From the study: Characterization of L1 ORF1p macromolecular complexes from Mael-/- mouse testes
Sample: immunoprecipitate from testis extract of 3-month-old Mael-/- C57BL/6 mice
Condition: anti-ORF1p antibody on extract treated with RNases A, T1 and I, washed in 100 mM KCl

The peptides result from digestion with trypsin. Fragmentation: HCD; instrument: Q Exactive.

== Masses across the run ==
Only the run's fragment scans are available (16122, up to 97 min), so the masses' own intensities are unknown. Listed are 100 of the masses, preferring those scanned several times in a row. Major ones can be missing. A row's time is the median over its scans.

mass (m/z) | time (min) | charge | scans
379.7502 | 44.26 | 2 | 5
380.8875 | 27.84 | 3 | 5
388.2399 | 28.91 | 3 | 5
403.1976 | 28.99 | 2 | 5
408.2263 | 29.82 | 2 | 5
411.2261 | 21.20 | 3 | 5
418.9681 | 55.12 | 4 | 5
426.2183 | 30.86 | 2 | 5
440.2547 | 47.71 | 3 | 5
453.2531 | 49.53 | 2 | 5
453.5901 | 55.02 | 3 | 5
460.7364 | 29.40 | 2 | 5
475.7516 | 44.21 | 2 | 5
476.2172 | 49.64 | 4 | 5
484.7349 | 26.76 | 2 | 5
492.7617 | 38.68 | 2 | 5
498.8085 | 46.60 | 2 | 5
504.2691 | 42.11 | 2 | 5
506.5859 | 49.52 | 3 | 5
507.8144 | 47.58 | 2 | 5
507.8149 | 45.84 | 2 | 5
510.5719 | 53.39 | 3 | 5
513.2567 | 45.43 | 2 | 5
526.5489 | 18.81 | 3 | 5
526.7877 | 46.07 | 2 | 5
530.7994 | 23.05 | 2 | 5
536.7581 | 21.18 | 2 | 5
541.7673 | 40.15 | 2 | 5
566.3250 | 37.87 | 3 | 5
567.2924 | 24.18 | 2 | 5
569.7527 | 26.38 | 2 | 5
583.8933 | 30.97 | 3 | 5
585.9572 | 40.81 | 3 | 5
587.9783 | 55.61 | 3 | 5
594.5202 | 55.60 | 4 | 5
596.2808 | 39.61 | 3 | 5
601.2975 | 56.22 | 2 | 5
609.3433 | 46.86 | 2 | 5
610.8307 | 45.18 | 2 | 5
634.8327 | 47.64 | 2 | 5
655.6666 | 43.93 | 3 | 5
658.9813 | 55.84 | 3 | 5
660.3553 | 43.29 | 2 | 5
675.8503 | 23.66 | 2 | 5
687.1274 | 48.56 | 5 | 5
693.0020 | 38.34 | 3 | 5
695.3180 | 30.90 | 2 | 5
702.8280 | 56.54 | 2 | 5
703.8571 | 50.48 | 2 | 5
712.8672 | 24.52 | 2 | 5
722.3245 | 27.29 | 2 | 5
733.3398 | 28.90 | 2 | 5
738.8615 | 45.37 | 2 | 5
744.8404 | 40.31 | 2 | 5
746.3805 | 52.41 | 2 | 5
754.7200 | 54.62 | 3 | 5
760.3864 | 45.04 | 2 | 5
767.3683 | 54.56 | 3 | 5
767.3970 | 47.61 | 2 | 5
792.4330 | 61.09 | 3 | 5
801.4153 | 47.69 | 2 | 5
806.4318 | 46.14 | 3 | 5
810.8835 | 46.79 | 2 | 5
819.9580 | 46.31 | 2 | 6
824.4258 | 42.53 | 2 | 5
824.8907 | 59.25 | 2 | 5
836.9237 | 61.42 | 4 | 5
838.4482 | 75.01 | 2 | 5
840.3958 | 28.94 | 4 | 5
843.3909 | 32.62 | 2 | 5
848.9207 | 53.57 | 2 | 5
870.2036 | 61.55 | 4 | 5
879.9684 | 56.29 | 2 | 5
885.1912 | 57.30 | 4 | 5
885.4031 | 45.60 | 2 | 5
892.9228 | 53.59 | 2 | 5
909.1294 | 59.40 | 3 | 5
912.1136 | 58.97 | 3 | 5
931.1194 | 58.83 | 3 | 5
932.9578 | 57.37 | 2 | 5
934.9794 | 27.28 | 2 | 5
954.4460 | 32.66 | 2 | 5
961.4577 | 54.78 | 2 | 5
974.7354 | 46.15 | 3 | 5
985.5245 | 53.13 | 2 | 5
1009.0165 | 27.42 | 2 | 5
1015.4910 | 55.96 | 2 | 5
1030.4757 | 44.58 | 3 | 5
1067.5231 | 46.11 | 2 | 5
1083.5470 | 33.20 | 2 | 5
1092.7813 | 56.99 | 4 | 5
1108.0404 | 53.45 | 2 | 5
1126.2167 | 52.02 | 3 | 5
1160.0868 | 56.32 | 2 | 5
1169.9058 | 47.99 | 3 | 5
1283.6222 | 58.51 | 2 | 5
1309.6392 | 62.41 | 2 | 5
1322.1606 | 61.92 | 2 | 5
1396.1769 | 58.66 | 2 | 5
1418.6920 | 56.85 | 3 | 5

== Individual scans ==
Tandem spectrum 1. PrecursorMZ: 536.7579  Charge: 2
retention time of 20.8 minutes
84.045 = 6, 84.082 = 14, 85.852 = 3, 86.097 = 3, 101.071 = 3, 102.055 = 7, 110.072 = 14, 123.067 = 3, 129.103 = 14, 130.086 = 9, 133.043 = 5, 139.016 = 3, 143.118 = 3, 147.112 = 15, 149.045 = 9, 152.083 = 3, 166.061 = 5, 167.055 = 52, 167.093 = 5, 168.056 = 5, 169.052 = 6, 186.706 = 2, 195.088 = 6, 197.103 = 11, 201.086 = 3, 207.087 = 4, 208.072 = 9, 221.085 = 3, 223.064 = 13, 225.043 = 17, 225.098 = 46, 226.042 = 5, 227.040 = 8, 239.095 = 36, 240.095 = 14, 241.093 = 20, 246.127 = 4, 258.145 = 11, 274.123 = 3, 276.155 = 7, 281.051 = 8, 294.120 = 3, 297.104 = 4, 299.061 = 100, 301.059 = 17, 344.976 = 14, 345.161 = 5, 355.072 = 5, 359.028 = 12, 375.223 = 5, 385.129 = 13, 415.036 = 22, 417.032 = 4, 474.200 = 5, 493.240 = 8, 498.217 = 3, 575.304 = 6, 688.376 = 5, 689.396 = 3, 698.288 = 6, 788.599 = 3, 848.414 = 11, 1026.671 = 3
Interpreted peaks: 147.112 [y1] | 276.155 [y2] | 375.223 [y3] | 575.304 [y5] | 688.376 [y6] | 848.414 [y7] | 493.240 [y8^2+] | 225.098 [b2] | 385.129 [b3] | 498.217 [b4] | 698.288 [b6] | 129.103 [y1-H2O] | 130.086 [y1-NH3] | 258.145 [y2-H2O] | 207.087 [b2-H2O] | 197.103 [a2] | 345.161 [internal C[+57.0215]IA] | 474.200 [internal C[+57.0215]IAE] | 84.045 [imm. E-H2O] | 84.082 [imm. K-NH3] | 86.097 [imm. L/I] | 102.055 [imm. E] | 110.072 [imm. H] | 133.043 [imm. C(cam)]
Match: SHC[+57.0215]IAEVEK
How sure: confident

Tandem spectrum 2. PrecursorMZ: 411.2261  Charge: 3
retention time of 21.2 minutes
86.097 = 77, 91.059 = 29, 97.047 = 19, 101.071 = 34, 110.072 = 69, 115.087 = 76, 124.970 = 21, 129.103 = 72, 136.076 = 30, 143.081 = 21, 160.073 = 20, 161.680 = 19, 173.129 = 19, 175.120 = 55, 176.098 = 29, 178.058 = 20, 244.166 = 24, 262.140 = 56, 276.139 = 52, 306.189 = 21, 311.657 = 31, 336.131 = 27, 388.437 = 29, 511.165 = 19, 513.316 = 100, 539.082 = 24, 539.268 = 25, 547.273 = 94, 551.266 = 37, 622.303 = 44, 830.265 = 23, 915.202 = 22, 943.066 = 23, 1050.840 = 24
Interpreted peaks: 175.120 [y1] | 513.316 [y4] | 176.098 [b2^2+] | 551.266 [b4] | 276.139 [b4^2+] | 622.303 [b5] | 311.657 [b5^2+] | 86.097 [imm. L/I] | 101.071 [imm. Q] | 110.072 [imm. H]
Match: [+57.0215]-HRAEAPPLQR
How sure: tentative
Close rivals: H[+57.0215]RAEAPPLQR (doubtful)

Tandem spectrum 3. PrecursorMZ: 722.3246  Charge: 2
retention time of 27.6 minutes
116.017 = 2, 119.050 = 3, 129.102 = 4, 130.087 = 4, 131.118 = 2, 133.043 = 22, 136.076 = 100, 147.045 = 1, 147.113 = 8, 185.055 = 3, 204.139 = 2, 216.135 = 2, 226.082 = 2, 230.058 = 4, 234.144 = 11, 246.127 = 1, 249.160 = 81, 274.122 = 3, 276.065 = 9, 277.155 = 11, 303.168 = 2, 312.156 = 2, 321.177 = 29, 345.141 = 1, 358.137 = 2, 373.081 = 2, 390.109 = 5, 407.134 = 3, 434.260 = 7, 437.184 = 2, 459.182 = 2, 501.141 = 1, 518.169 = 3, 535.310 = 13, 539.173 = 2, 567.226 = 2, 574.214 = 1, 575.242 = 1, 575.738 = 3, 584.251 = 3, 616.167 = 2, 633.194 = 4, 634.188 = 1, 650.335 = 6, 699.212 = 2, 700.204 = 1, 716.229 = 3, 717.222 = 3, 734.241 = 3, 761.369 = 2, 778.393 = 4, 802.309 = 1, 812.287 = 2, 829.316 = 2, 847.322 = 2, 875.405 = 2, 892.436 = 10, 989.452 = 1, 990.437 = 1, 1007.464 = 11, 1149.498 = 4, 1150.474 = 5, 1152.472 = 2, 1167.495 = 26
Interpreted peaks: 147.113 [y1] | 234.144 [y2] | 321.177 [y3] | 434.260 [y4] | 535.310 [y5] | 650.335 [y6] | 778.393 [y7] | 892.436 [y8] | 1007.464 [y9] | 1167.495 [y10] | 584.251 [y10^2+] | 277.155 [b2] | 437.184 [b3] | 129.102 [y1-H2O] | 130.087 [y1-NH3] | 216.135 [y2-H2O] | 303.168 [y3-H2O] | 761.369 [y7-NH3] | 875.405 [y8-NH3] | 989.452 [y9-H2O] | 990.437 [y9-NH3] | 1150.474 [y10-NH3] | 575.242 [y10-H2O^2+] | 575.738 [y10-NH3^2+] | 249.160 [a2] | 246.127 [internal IC[+57.0215]-CO] | 274.122 [internal IC[+57.0215]] | 276.065 [internal C[+57.0215]D] | 345.141 [internal QDT] | 358.137 [internal DNQ] | 390.109 [internal C[+57.0215]DN] | 459.182 [internal NQDT] | 518.169 [internal C[+57.0215]DNQ] | 133.043 [imm. C(cam)] | 136.076 [imm. Y]
Match: YIC[+57.0215]DNQDTISSK
How sure: confident

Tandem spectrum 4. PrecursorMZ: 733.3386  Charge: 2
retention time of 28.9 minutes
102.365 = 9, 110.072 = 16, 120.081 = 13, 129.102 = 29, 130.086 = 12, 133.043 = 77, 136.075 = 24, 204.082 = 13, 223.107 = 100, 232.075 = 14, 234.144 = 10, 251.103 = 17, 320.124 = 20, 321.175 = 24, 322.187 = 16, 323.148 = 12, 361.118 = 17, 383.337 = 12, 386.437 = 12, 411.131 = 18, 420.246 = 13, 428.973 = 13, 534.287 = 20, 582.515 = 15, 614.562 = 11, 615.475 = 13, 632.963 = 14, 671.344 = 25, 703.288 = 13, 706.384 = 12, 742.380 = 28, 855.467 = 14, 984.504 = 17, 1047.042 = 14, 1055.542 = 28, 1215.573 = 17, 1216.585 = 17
Interpreted peaks: 234.144 [y2] | 321.175 [y3] | 420.246 [y4] | 534.287 [y5] | 671.344 [y6] | 742.380 [y7] | 855.467 [y8] | 984.504 [y9] | 1055.542 [y10] | 1215.573 [y11] | 251.103 [b2] | 411.131 [b3] | 129.102 [y1-H2O] | 130.086 [y1-NH3] | 223.107 [a2] | 232.075 [internal C[+57.0215]A] | 322.187 [internal IAH] | 361.118 [internal C[+57.0215]AE] | 110.072 [imm. H] | 133.043 [imm. C(cam)] | 136.075 [imm. Y] | 1216.585 [y11 isotope]
Match: SYC[+57.0215]AEIAHNVSSK
How sure: confident

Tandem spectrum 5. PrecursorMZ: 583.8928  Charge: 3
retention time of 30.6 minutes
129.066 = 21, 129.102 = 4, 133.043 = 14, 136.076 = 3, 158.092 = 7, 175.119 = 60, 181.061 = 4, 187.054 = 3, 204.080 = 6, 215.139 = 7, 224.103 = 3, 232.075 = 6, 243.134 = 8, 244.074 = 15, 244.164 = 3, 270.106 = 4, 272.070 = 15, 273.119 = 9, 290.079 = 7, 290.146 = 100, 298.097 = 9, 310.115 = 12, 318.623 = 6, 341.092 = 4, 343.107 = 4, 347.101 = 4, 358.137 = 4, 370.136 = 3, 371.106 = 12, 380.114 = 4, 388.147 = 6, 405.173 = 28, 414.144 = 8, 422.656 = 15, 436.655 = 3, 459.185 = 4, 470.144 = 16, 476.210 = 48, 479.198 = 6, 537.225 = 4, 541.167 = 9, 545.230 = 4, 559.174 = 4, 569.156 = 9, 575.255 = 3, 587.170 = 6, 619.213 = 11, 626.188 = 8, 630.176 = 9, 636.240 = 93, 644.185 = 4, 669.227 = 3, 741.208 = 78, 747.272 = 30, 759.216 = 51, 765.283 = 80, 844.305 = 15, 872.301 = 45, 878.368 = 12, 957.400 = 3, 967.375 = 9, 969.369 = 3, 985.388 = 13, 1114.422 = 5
Interpreted peaks: 175.119 [y1] | 290.146 [y2] | 405.173 [y3] | 476.210 [y4] | 636.240 [y5] | 318.623 [y5^2+] | 765.283 [y6] | 878.368 [y7] | 290.079 [b2] | 587.170 [b4] | 644.185 [b5] | 759.216 [b6] | 380.114 [b6^2+] | 872.301 [b7] | 436.655 [b7^2+] | 985.388 [b8] | 1114.422 [b9] | 158.092 [y1-NH3] | 273.119 [y2-NH3] | 388.147 [y3-NH3] | 459.185 [y4-NH3] | 619.213 [y5-NH3] | 310.115 [y5-NH3^2+] | 747.272 [y6-H2O] | 545.230 [y9-NH3^2+] | 272.070 [b2-H2O] | 569.156 [b4-H2O] | 626.188 [b5-H2O] | 741.208 [b6-H2O] | 371.106 [b6-H2O^2+] | 967.375 [b8-H2O] | 559.174 [a4] | 844.305 [a7] | 204.080 [internal C[+57.0215]A-CO] | 215.139 [internal LE-CO] | 232.075 [internal C[+57.0215]A] | 243.134 [internal LE] | 298.097 [internal C[+57.0215]H] | 347.101 [internal C[+57.0215]AD] | 470.144 [internal C[+57.0215]HGD] | 133.043 [imm. C(cam)]
Match: EC[+57.0215]C[+57.0215]HGDLLEC[+57.0215]ADDR
How sure: confident

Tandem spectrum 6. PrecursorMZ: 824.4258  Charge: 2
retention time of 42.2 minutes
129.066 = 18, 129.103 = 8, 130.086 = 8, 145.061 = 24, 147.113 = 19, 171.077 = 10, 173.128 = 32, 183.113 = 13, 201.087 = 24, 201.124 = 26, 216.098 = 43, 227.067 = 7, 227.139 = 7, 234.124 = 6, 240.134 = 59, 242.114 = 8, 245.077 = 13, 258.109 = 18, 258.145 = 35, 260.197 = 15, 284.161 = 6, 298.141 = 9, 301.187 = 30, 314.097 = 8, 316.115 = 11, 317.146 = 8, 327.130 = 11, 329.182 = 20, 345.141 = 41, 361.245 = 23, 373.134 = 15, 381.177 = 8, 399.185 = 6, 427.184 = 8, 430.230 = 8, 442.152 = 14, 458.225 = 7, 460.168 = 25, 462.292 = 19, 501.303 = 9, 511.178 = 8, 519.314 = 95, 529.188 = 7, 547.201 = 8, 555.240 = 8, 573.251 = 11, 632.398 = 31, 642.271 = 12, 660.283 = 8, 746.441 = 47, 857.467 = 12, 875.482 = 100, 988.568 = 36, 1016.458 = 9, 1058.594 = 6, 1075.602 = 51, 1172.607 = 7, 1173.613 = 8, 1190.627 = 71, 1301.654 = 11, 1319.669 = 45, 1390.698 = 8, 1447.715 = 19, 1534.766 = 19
Interpreted peaks: 147.113 [y1] | 260.197 [y2] | 361.245 [y3] | 462.292 [y4] | 519.314 [y5] | 632.398 [y6] | 746.441 [y7] | 875.482 [y8] | 988.568 [y9] | 1075.602 [y10] | 1190.627 [y11] | 1319.669 [y12] | 1390.698 [y13] | 1534.766 [y15] | 201.124 [b2] | 258.145 [b3] | 329.182 [b4] | 458.225 [b5] | 573.251 [b6] | 660.283 [b7] | 1016.458 [b10] | 129.103 [y1-H2O] | 130.086 [y1-NH3] | 501.303 [y5-H2O] | 857.467 [y8-H2O] | 1172.607 [y11-H2O] | 1301.654 [y12-H2O] | 183.113 [b2-H2O] | 240.134 [b3-H2O] | 555.240 [b6-H2O] | 642.271 [b7-H2O] | 173.128 [a2] | 301.187 [a4] | 430.230 [a5] | 129.066 [internal GA] | 145.061 [internal SG] | 201.087 [internal AE] | 216.098 [internal SGA] | 227.067 [internal ED-H2O] | 245.077 [internal ED] | 258.109 [internal GAE] | 316.115 [internal AED] | 345.141 [internal SGAE] | 373.134 [internal GAED] | 1173.613 [y11-H2O isotope]
Match: ISGAEDSIENIGTTIK
How sure: confident

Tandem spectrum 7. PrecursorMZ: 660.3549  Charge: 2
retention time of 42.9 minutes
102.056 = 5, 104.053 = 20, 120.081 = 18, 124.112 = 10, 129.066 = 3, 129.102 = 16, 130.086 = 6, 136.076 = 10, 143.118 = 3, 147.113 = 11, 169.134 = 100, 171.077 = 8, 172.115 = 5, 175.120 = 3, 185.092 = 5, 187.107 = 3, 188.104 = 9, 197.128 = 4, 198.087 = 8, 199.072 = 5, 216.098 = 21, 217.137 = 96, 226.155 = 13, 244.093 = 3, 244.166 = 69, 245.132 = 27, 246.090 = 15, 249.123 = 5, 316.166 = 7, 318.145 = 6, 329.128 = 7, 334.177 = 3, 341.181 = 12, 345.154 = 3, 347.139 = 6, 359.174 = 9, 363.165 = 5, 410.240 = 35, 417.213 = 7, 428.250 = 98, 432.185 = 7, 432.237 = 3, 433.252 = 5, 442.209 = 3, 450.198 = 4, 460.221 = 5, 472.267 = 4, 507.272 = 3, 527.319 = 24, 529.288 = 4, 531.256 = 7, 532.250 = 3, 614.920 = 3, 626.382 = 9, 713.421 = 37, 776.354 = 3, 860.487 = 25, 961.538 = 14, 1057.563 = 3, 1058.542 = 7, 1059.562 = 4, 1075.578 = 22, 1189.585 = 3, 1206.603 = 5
Interpreted peaks: 147.113 [y1] | 244.166 [y2] | 428.250 [y4] | 527.319 [y5] | 626.382 [y6] | 713.421 [y7] | 860.487 [y8] | 961.538 [y9] | 1075.578 [y10] | 245.132 [b2] | 359.174 [b3] | 460.221 [b4] | 129.102 [y1-H2O] | 130.086 [y1-NH3] | 226.155 [y2-H2O] | 410.240 [y4-H2O] | 472.267 [y9-H2O^2+] | 1057.563 [y10-H2O] | 529.288 [y10-H2O^2+] | 1189.585 [y11-NH3] | 442.209 [b4-H2O] | 1058.542 [b10-H2O] | 217.137 [a2] | 169.134 [internal VP-CO] | 185.092 [internal PS] | 187.107 [internal SV] | 188.104 [internal NT-CO] | 197.128 [internal VP] | 198.087 [internal NT-H2O] | 216.098 [internal NT] | 246.090 [internal MN] | 249.123 [internal TF] | 316.166 [internal FSV-H2O] | 329.128 [internal MNT-H2O] | 334.177 [internal FSV] | 345.154 [internal NTF-H2O] | 347.139 [internal MNT] | 363.165 [internal NTF] | 450.198 [internal NTFS] | 104.053 [imm. M] | 120.081 [imm. F]
Match: IMNTFSVVPSPK
How sure: confident

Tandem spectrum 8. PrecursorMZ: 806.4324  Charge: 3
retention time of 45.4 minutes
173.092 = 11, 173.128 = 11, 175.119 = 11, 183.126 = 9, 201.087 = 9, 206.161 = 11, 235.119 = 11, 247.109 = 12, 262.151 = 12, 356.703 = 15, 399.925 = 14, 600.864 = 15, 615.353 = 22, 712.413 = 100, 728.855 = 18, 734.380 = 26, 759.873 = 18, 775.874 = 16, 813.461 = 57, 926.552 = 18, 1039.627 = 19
Interpreted peaks: 175.119 [y1] | 615.353 [y6] | 712.413 [y7] | 356.703 [y7^2+] | 813.461 [y8] | 926.552 [y9] | 1039.627 [y10] | 201.087 [b2] | 173.092 [a2] | 235.119 [internal PH]
Match: AETQSQPHVLSAELLTPGVQGVR
How sure: fairly confident

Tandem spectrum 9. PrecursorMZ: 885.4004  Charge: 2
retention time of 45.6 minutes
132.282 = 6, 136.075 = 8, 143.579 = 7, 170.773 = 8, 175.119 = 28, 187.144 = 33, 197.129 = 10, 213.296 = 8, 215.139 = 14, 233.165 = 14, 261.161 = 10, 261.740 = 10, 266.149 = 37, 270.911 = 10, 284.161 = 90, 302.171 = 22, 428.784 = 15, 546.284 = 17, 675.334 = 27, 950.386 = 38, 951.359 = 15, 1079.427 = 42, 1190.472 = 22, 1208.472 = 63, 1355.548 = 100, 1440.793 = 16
Interpreted peaks: 175.119 [y1] | 546.284 [y4] | 675.334 [y5] | 950.386 [y7] | 1079.427 [y8] | 1208.472 [y9] | 1355.548 [y10] | 302.171 [b3] | 1190.472 [y9-H2O] | 284.161 [b3-H2O] | 187.144 [internal TI-CO] | 197.129 [internal TI-H2O] | 215.139 [internal TI] | 233.165 [internal IF-CO] | 261.161 [internal IF]
Match: LSTIFEEC[+57.0215]DEELER
How sure: confident

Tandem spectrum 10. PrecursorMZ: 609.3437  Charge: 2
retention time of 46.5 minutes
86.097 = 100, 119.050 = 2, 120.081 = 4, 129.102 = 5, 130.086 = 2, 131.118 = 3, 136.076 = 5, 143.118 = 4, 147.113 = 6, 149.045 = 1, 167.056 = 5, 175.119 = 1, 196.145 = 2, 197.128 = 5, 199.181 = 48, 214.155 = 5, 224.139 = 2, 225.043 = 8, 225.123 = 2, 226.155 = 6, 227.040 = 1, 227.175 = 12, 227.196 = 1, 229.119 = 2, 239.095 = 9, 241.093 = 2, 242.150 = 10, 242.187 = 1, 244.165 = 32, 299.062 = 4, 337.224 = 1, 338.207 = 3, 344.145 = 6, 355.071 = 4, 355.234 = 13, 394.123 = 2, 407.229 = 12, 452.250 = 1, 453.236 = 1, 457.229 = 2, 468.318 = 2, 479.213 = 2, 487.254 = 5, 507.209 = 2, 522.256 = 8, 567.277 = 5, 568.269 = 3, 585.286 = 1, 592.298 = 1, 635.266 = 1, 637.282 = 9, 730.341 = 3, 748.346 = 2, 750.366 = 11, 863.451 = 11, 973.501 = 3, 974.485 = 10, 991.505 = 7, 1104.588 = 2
Interpreted peaks: 147.113 [y1] | 244.165 [y2] | 407.229 [y3] | 522.256 [y4] | 637.282 [y5] | 750.366 [y6] | 863.451 [y7] | 991.505 [y8] | 1104.588 [y9] | 227.175 [b2] | 355.234 [b3] | 468.318 [b4] | 129.102 [y1-H2O] | 130.086 [y1-NH3] | 226.155 [y2-H2O] | 973.501 [y8-H2O] | 974.485 [y8-NH3] | 487.254 [y8-H2O^2+] | 337.224 [b3-H2O] | 338.207 [b3-NH3] | 199.181 [a2] | 214.155 [internal IQ-CO] | 229.119 [internal LD] | 242.150 [internal IQ] | 344.145 [internal LDD] | 394.123 [internal DDY] | 457.229 [internal LLDD] | 507.209 [internal LDDY] | 86.097 [imm. L/I] | 136.076 [imm. Y]
Match: IIQLLDDYPK
How sure: confident

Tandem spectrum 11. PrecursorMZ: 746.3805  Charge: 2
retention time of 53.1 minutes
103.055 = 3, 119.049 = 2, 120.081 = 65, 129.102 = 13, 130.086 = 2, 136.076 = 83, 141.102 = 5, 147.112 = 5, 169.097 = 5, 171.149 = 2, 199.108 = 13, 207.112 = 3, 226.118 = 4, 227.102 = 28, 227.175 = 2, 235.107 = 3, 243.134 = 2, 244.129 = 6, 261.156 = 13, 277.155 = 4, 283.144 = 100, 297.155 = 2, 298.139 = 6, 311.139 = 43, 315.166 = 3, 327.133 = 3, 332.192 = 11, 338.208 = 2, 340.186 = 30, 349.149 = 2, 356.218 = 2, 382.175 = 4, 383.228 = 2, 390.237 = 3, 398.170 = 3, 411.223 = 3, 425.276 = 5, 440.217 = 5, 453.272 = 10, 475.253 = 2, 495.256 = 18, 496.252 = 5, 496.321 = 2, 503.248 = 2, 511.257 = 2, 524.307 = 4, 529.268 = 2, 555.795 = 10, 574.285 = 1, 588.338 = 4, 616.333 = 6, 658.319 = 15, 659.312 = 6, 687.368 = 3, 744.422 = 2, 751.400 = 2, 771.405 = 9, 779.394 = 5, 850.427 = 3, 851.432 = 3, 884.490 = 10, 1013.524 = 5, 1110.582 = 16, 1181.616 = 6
Interpreted peaks: 147.112 [y1] | 261.156 [y2] | 332.192 [y3] | 495.256 [y4] | 658.319 [y5] | 771.405 [y6] | 884.490 [y7] | 1013.524 [y8] | 1110.582 [y9] | 555.795 [y9^2+] | 1181.616 [y10] | 311.139 [b2] | 382.175 [b3] | 129.102 [y1-H2O] | 130.086 [y1-NH3] | 244.129 [y2-NH3] | 315.166 [y3-NH3] | 283.144 [a2] | 141.102 [internal AP-CO] | 169.097 [internal AP] | 199.108 [internal PE-CO] | 207.112 [internal YA-CO] | 227.102 [internal PE] | 227.175 [internal LL] | 235.107 [internal YA] | 243.134 [internal EL] | 277.155 [internal LY] | 298.139 [internal APE] | 327.133 [internal YY] | 338.208 [internal ELL-H2O] | 340.186 [internal PEL] | 349.149 [internal YAN] | 356.218 [internal ELL] | 390.237 [internal LLY] | 398.170 [internal YYA] | 411.223 [internal APEL] | 440.217 [internal LYY] | 453.272 [internal PELL] | 511.257 [internal LYYA] | 616.333 [internal PELLY] | 779.394 [internal PELLYY] | 120.081 [imm. F] | 136.076 [imm. Y]
Match: FYAPELLYYANK
How sure: confident

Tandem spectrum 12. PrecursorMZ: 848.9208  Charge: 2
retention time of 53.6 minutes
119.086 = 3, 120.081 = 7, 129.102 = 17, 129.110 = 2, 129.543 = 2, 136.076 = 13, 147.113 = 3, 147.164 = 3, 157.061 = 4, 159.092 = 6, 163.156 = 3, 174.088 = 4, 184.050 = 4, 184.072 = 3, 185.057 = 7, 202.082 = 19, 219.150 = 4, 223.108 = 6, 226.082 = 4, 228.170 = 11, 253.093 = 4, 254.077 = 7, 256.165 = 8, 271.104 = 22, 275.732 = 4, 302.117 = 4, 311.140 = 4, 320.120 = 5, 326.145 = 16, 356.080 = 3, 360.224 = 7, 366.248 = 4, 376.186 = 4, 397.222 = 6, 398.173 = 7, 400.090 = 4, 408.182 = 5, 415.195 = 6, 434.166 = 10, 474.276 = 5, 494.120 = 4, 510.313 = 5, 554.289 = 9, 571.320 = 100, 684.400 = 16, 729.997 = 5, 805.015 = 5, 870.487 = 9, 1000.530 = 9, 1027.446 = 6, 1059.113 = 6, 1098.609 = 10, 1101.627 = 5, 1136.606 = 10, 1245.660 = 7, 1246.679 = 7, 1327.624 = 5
Interpreted peaks: 147.113 [y1] | 360.224 [y3] | 474.276 [y4] | 571.320 [y5] | 684.400 [y6] | 870.487 [y7] | 1098.609 [y9] | 1245.660 [y10] | 202.082 [b2] | 129.102 [y1-H2O] | 228.170 [y2-H2O] | 554.289 [y5-NH3] | 184.072 [b2-H2O] | 185.057 [b2-NH3] | 271.104 [b3-H2O] | 434.166 [b4-H2O] | 174.088 [a2] | 311.140 [internal YF] | 326.145 [internal PNN] | 376.186 [internal FVE] | 397.222 [internal WIP] | 398.173 [internal SYF] | 415.195 [internal VEW] | 120.081 [imm. F] | 136.076 [imm. Y] | 159.092 [imm. W]
Match: NSSYFVEWIPNNVK
How sure: confident

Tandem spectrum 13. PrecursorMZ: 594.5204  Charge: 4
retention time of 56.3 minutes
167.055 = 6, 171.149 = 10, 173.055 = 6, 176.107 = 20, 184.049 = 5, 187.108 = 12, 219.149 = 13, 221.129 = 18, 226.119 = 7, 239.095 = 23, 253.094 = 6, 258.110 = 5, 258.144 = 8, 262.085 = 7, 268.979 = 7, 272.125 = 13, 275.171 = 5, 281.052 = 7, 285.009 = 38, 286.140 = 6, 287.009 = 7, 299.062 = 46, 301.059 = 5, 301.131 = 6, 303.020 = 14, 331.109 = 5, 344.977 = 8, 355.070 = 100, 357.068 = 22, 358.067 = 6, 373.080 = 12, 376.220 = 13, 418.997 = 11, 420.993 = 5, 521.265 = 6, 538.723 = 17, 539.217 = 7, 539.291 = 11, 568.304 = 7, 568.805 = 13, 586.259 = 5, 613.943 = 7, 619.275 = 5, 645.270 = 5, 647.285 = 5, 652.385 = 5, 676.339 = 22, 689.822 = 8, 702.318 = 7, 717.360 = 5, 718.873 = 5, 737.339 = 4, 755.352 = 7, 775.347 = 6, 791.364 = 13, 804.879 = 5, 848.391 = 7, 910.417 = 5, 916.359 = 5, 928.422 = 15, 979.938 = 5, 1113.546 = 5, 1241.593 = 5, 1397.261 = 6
Interpreted peaks: 275.171 [y2] | 376.220 [y3] | 539.291 [y4] | 676.339 [y5] | 226.119 [y5^3+] | 791.364 [y6] | 928.422 [y7] | 521.265 [y8^2+] | 1241.593 [y10] | 689.822 [y11^2+] | 755.352 [y12^2+] | 804.879 [y13^2+] | 848.391 [y14^2+] | 619.275 [y15^3+] | 173.055 [b2] | 272.125 [b3] | 258.144 [y2-NH3] | 910.417 [y7-H2O]
Match: GDVFTC[+57.0215]SVMHEALHN[+0.9840]HYTQK
How sure: confident

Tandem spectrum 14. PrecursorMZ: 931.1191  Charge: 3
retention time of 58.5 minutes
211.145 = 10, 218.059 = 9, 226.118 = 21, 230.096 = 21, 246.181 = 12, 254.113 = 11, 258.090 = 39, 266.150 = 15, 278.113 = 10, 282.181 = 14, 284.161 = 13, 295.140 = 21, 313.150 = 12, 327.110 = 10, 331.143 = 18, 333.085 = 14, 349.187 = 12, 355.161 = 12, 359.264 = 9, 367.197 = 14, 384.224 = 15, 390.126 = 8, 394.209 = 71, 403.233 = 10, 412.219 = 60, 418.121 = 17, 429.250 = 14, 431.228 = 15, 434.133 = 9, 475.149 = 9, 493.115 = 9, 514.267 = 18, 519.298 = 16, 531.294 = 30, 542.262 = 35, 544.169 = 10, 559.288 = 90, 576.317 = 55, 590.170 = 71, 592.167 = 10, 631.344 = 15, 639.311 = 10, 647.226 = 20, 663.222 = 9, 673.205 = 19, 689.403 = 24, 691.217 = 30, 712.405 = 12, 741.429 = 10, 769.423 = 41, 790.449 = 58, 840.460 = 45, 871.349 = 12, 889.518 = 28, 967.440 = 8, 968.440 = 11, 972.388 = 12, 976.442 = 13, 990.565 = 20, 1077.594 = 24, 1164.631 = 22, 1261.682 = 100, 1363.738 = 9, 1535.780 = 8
Interpreted peaks: 246.181 [y2] | 359.264 [y3] | 519.298 [y4] | 576.317 [y5] | 689.403 [y6] | 790.449 [y7] | 889.518 [y8] | 990.565 [y9] | 1077.594 [y10] | 1164.631 [y11] | 1261.682 [y12] | 631.344 [y12^2+] | 976.442 [y18^2+] | 226.118 [b2] | 313.150 [b3] | 412.219 [b4] | 559.288 [b5] | 769.423 [b7] | 840.460 [b8] | 967.440 [y18-H2O^2+] | 295.140 [b3-H2O] | 394.209 [b4-H2O] | 384.224 [a4] | 531.294 [a5] | 741.429 [a7] | 211.145 [internal PL] | 218.059 [internal C[+57.0215]G] | 230.096 [internal PC[+57.0215]-CO] | 258.090 [internal PC[+57.0215]] | 266.150 [internal PSV-H2O] | 282.181 [internal PLA] | 284.161 [internal PSV] | 331.143 [internal LGC[+57.0215]] | 333.085 [internal C[+57.0215]GD] | 418.121 [internal PC[+57.0215]C[+57.0215]] | 429.250 [internal FPLA] | 431.228 [internal PSVF] | 434.133 [internal C[+57.0215]GDT] | 493.115 [internal C[+57.0215]C[+57.0215]GD] | 590.170 [internal PC[+57.0215]C[+57.0215]GD] | 691.217 [internal PC[+57.0215]C[+57.0215]GDT]
Match: [+57.0215]-APSVFPLAPC[+57.0215]C[+57.0215]GDTPSSTVTLGC[+57.0215]LVK
How sure: leaning

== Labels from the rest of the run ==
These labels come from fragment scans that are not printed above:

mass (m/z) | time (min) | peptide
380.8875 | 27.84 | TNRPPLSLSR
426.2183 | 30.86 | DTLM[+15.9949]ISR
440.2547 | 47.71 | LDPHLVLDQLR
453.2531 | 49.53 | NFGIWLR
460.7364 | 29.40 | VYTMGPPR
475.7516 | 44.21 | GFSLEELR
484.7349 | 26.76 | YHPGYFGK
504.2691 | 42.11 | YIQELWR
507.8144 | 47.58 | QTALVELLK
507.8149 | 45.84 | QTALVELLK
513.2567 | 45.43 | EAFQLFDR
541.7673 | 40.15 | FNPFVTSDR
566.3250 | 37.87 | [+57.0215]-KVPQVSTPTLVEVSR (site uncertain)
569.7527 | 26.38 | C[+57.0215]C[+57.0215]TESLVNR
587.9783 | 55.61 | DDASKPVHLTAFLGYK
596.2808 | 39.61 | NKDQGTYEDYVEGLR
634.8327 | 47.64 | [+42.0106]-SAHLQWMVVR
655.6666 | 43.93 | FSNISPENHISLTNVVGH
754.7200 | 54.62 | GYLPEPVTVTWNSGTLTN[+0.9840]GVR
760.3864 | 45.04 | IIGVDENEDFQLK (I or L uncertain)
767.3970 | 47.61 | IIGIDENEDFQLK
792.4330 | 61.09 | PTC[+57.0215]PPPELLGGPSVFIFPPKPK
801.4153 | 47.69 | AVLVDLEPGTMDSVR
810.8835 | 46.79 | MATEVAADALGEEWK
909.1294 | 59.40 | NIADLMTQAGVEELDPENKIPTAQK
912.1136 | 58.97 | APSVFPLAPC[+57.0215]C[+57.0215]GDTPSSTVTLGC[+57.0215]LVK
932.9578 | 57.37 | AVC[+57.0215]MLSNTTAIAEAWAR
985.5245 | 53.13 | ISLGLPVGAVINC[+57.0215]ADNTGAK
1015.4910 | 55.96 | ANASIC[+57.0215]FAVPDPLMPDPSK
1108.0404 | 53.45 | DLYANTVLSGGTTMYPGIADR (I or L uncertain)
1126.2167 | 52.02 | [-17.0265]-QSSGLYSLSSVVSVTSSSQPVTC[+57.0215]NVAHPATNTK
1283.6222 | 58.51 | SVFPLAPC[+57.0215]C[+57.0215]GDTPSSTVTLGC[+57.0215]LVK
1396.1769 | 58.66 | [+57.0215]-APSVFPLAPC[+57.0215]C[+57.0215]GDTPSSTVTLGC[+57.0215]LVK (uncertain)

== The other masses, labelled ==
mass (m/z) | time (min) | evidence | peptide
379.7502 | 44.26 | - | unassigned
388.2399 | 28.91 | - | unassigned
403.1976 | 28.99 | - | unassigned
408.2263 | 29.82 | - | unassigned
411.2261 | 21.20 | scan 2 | [+57.0215]-HRAEAPPLQR (only a guess)
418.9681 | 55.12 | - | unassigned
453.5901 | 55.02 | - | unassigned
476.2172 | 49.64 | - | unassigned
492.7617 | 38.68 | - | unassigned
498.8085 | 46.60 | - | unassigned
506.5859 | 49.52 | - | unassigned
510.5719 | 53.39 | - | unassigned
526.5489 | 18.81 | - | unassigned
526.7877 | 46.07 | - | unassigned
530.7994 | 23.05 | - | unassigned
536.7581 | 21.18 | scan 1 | SHC[+57.0215]IAEVEK
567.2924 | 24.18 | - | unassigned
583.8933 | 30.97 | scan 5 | EC[+57.0215]C[+57.0215]HGDLLEC[+57.0215]ADDR
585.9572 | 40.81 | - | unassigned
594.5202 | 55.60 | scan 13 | GDVFTC[+57.0215]SVMHEALHN[+0.9840]HYTQK
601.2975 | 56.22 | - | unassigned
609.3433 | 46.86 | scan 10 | IIQLLDDYPK
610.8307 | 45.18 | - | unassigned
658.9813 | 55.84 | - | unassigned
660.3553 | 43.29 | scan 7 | IMNTFSVVPSPK
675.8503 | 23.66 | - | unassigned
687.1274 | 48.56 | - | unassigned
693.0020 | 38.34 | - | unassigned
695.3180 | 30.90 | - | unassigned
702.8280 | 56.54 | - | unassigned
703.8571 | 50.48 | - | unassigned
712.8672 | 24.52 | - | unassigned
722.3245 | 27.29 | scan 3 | YIC[+57.0215]DNQDTISSK
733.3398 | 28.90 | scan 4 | SYC[+57.0215]AEIAHNVSSK
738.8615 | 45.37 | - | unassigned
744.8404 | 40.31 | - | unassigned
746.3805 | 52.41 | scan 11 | FYAPELLYYANK
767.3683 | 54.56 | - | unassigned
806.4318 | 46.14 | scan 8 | AETQSQPHVLSAELLTPGVQGVR
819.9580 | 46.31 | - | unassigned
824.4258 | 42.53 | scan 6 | ISGAEDSIENIGTTIK
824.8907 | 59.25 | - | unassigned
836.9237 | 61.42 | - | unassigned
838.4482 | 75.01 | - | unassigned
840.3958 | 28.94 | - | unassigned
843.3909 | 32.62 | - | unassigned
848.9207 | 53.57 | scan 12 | NSSYFVEWIPNNVK
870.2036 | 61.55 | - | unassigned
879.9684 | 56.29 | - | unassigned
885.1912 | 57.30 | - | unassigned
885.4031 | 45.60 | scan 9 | LSTIFEEC[+57.0215]DEELER
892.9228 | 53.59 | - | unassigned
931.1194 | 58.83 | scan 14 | [+57.0215]-APSVFPLAPC[+57.0215]C[+57.0215]GDTPSSTVTLGC[+57.0215]LVK (uncertain)
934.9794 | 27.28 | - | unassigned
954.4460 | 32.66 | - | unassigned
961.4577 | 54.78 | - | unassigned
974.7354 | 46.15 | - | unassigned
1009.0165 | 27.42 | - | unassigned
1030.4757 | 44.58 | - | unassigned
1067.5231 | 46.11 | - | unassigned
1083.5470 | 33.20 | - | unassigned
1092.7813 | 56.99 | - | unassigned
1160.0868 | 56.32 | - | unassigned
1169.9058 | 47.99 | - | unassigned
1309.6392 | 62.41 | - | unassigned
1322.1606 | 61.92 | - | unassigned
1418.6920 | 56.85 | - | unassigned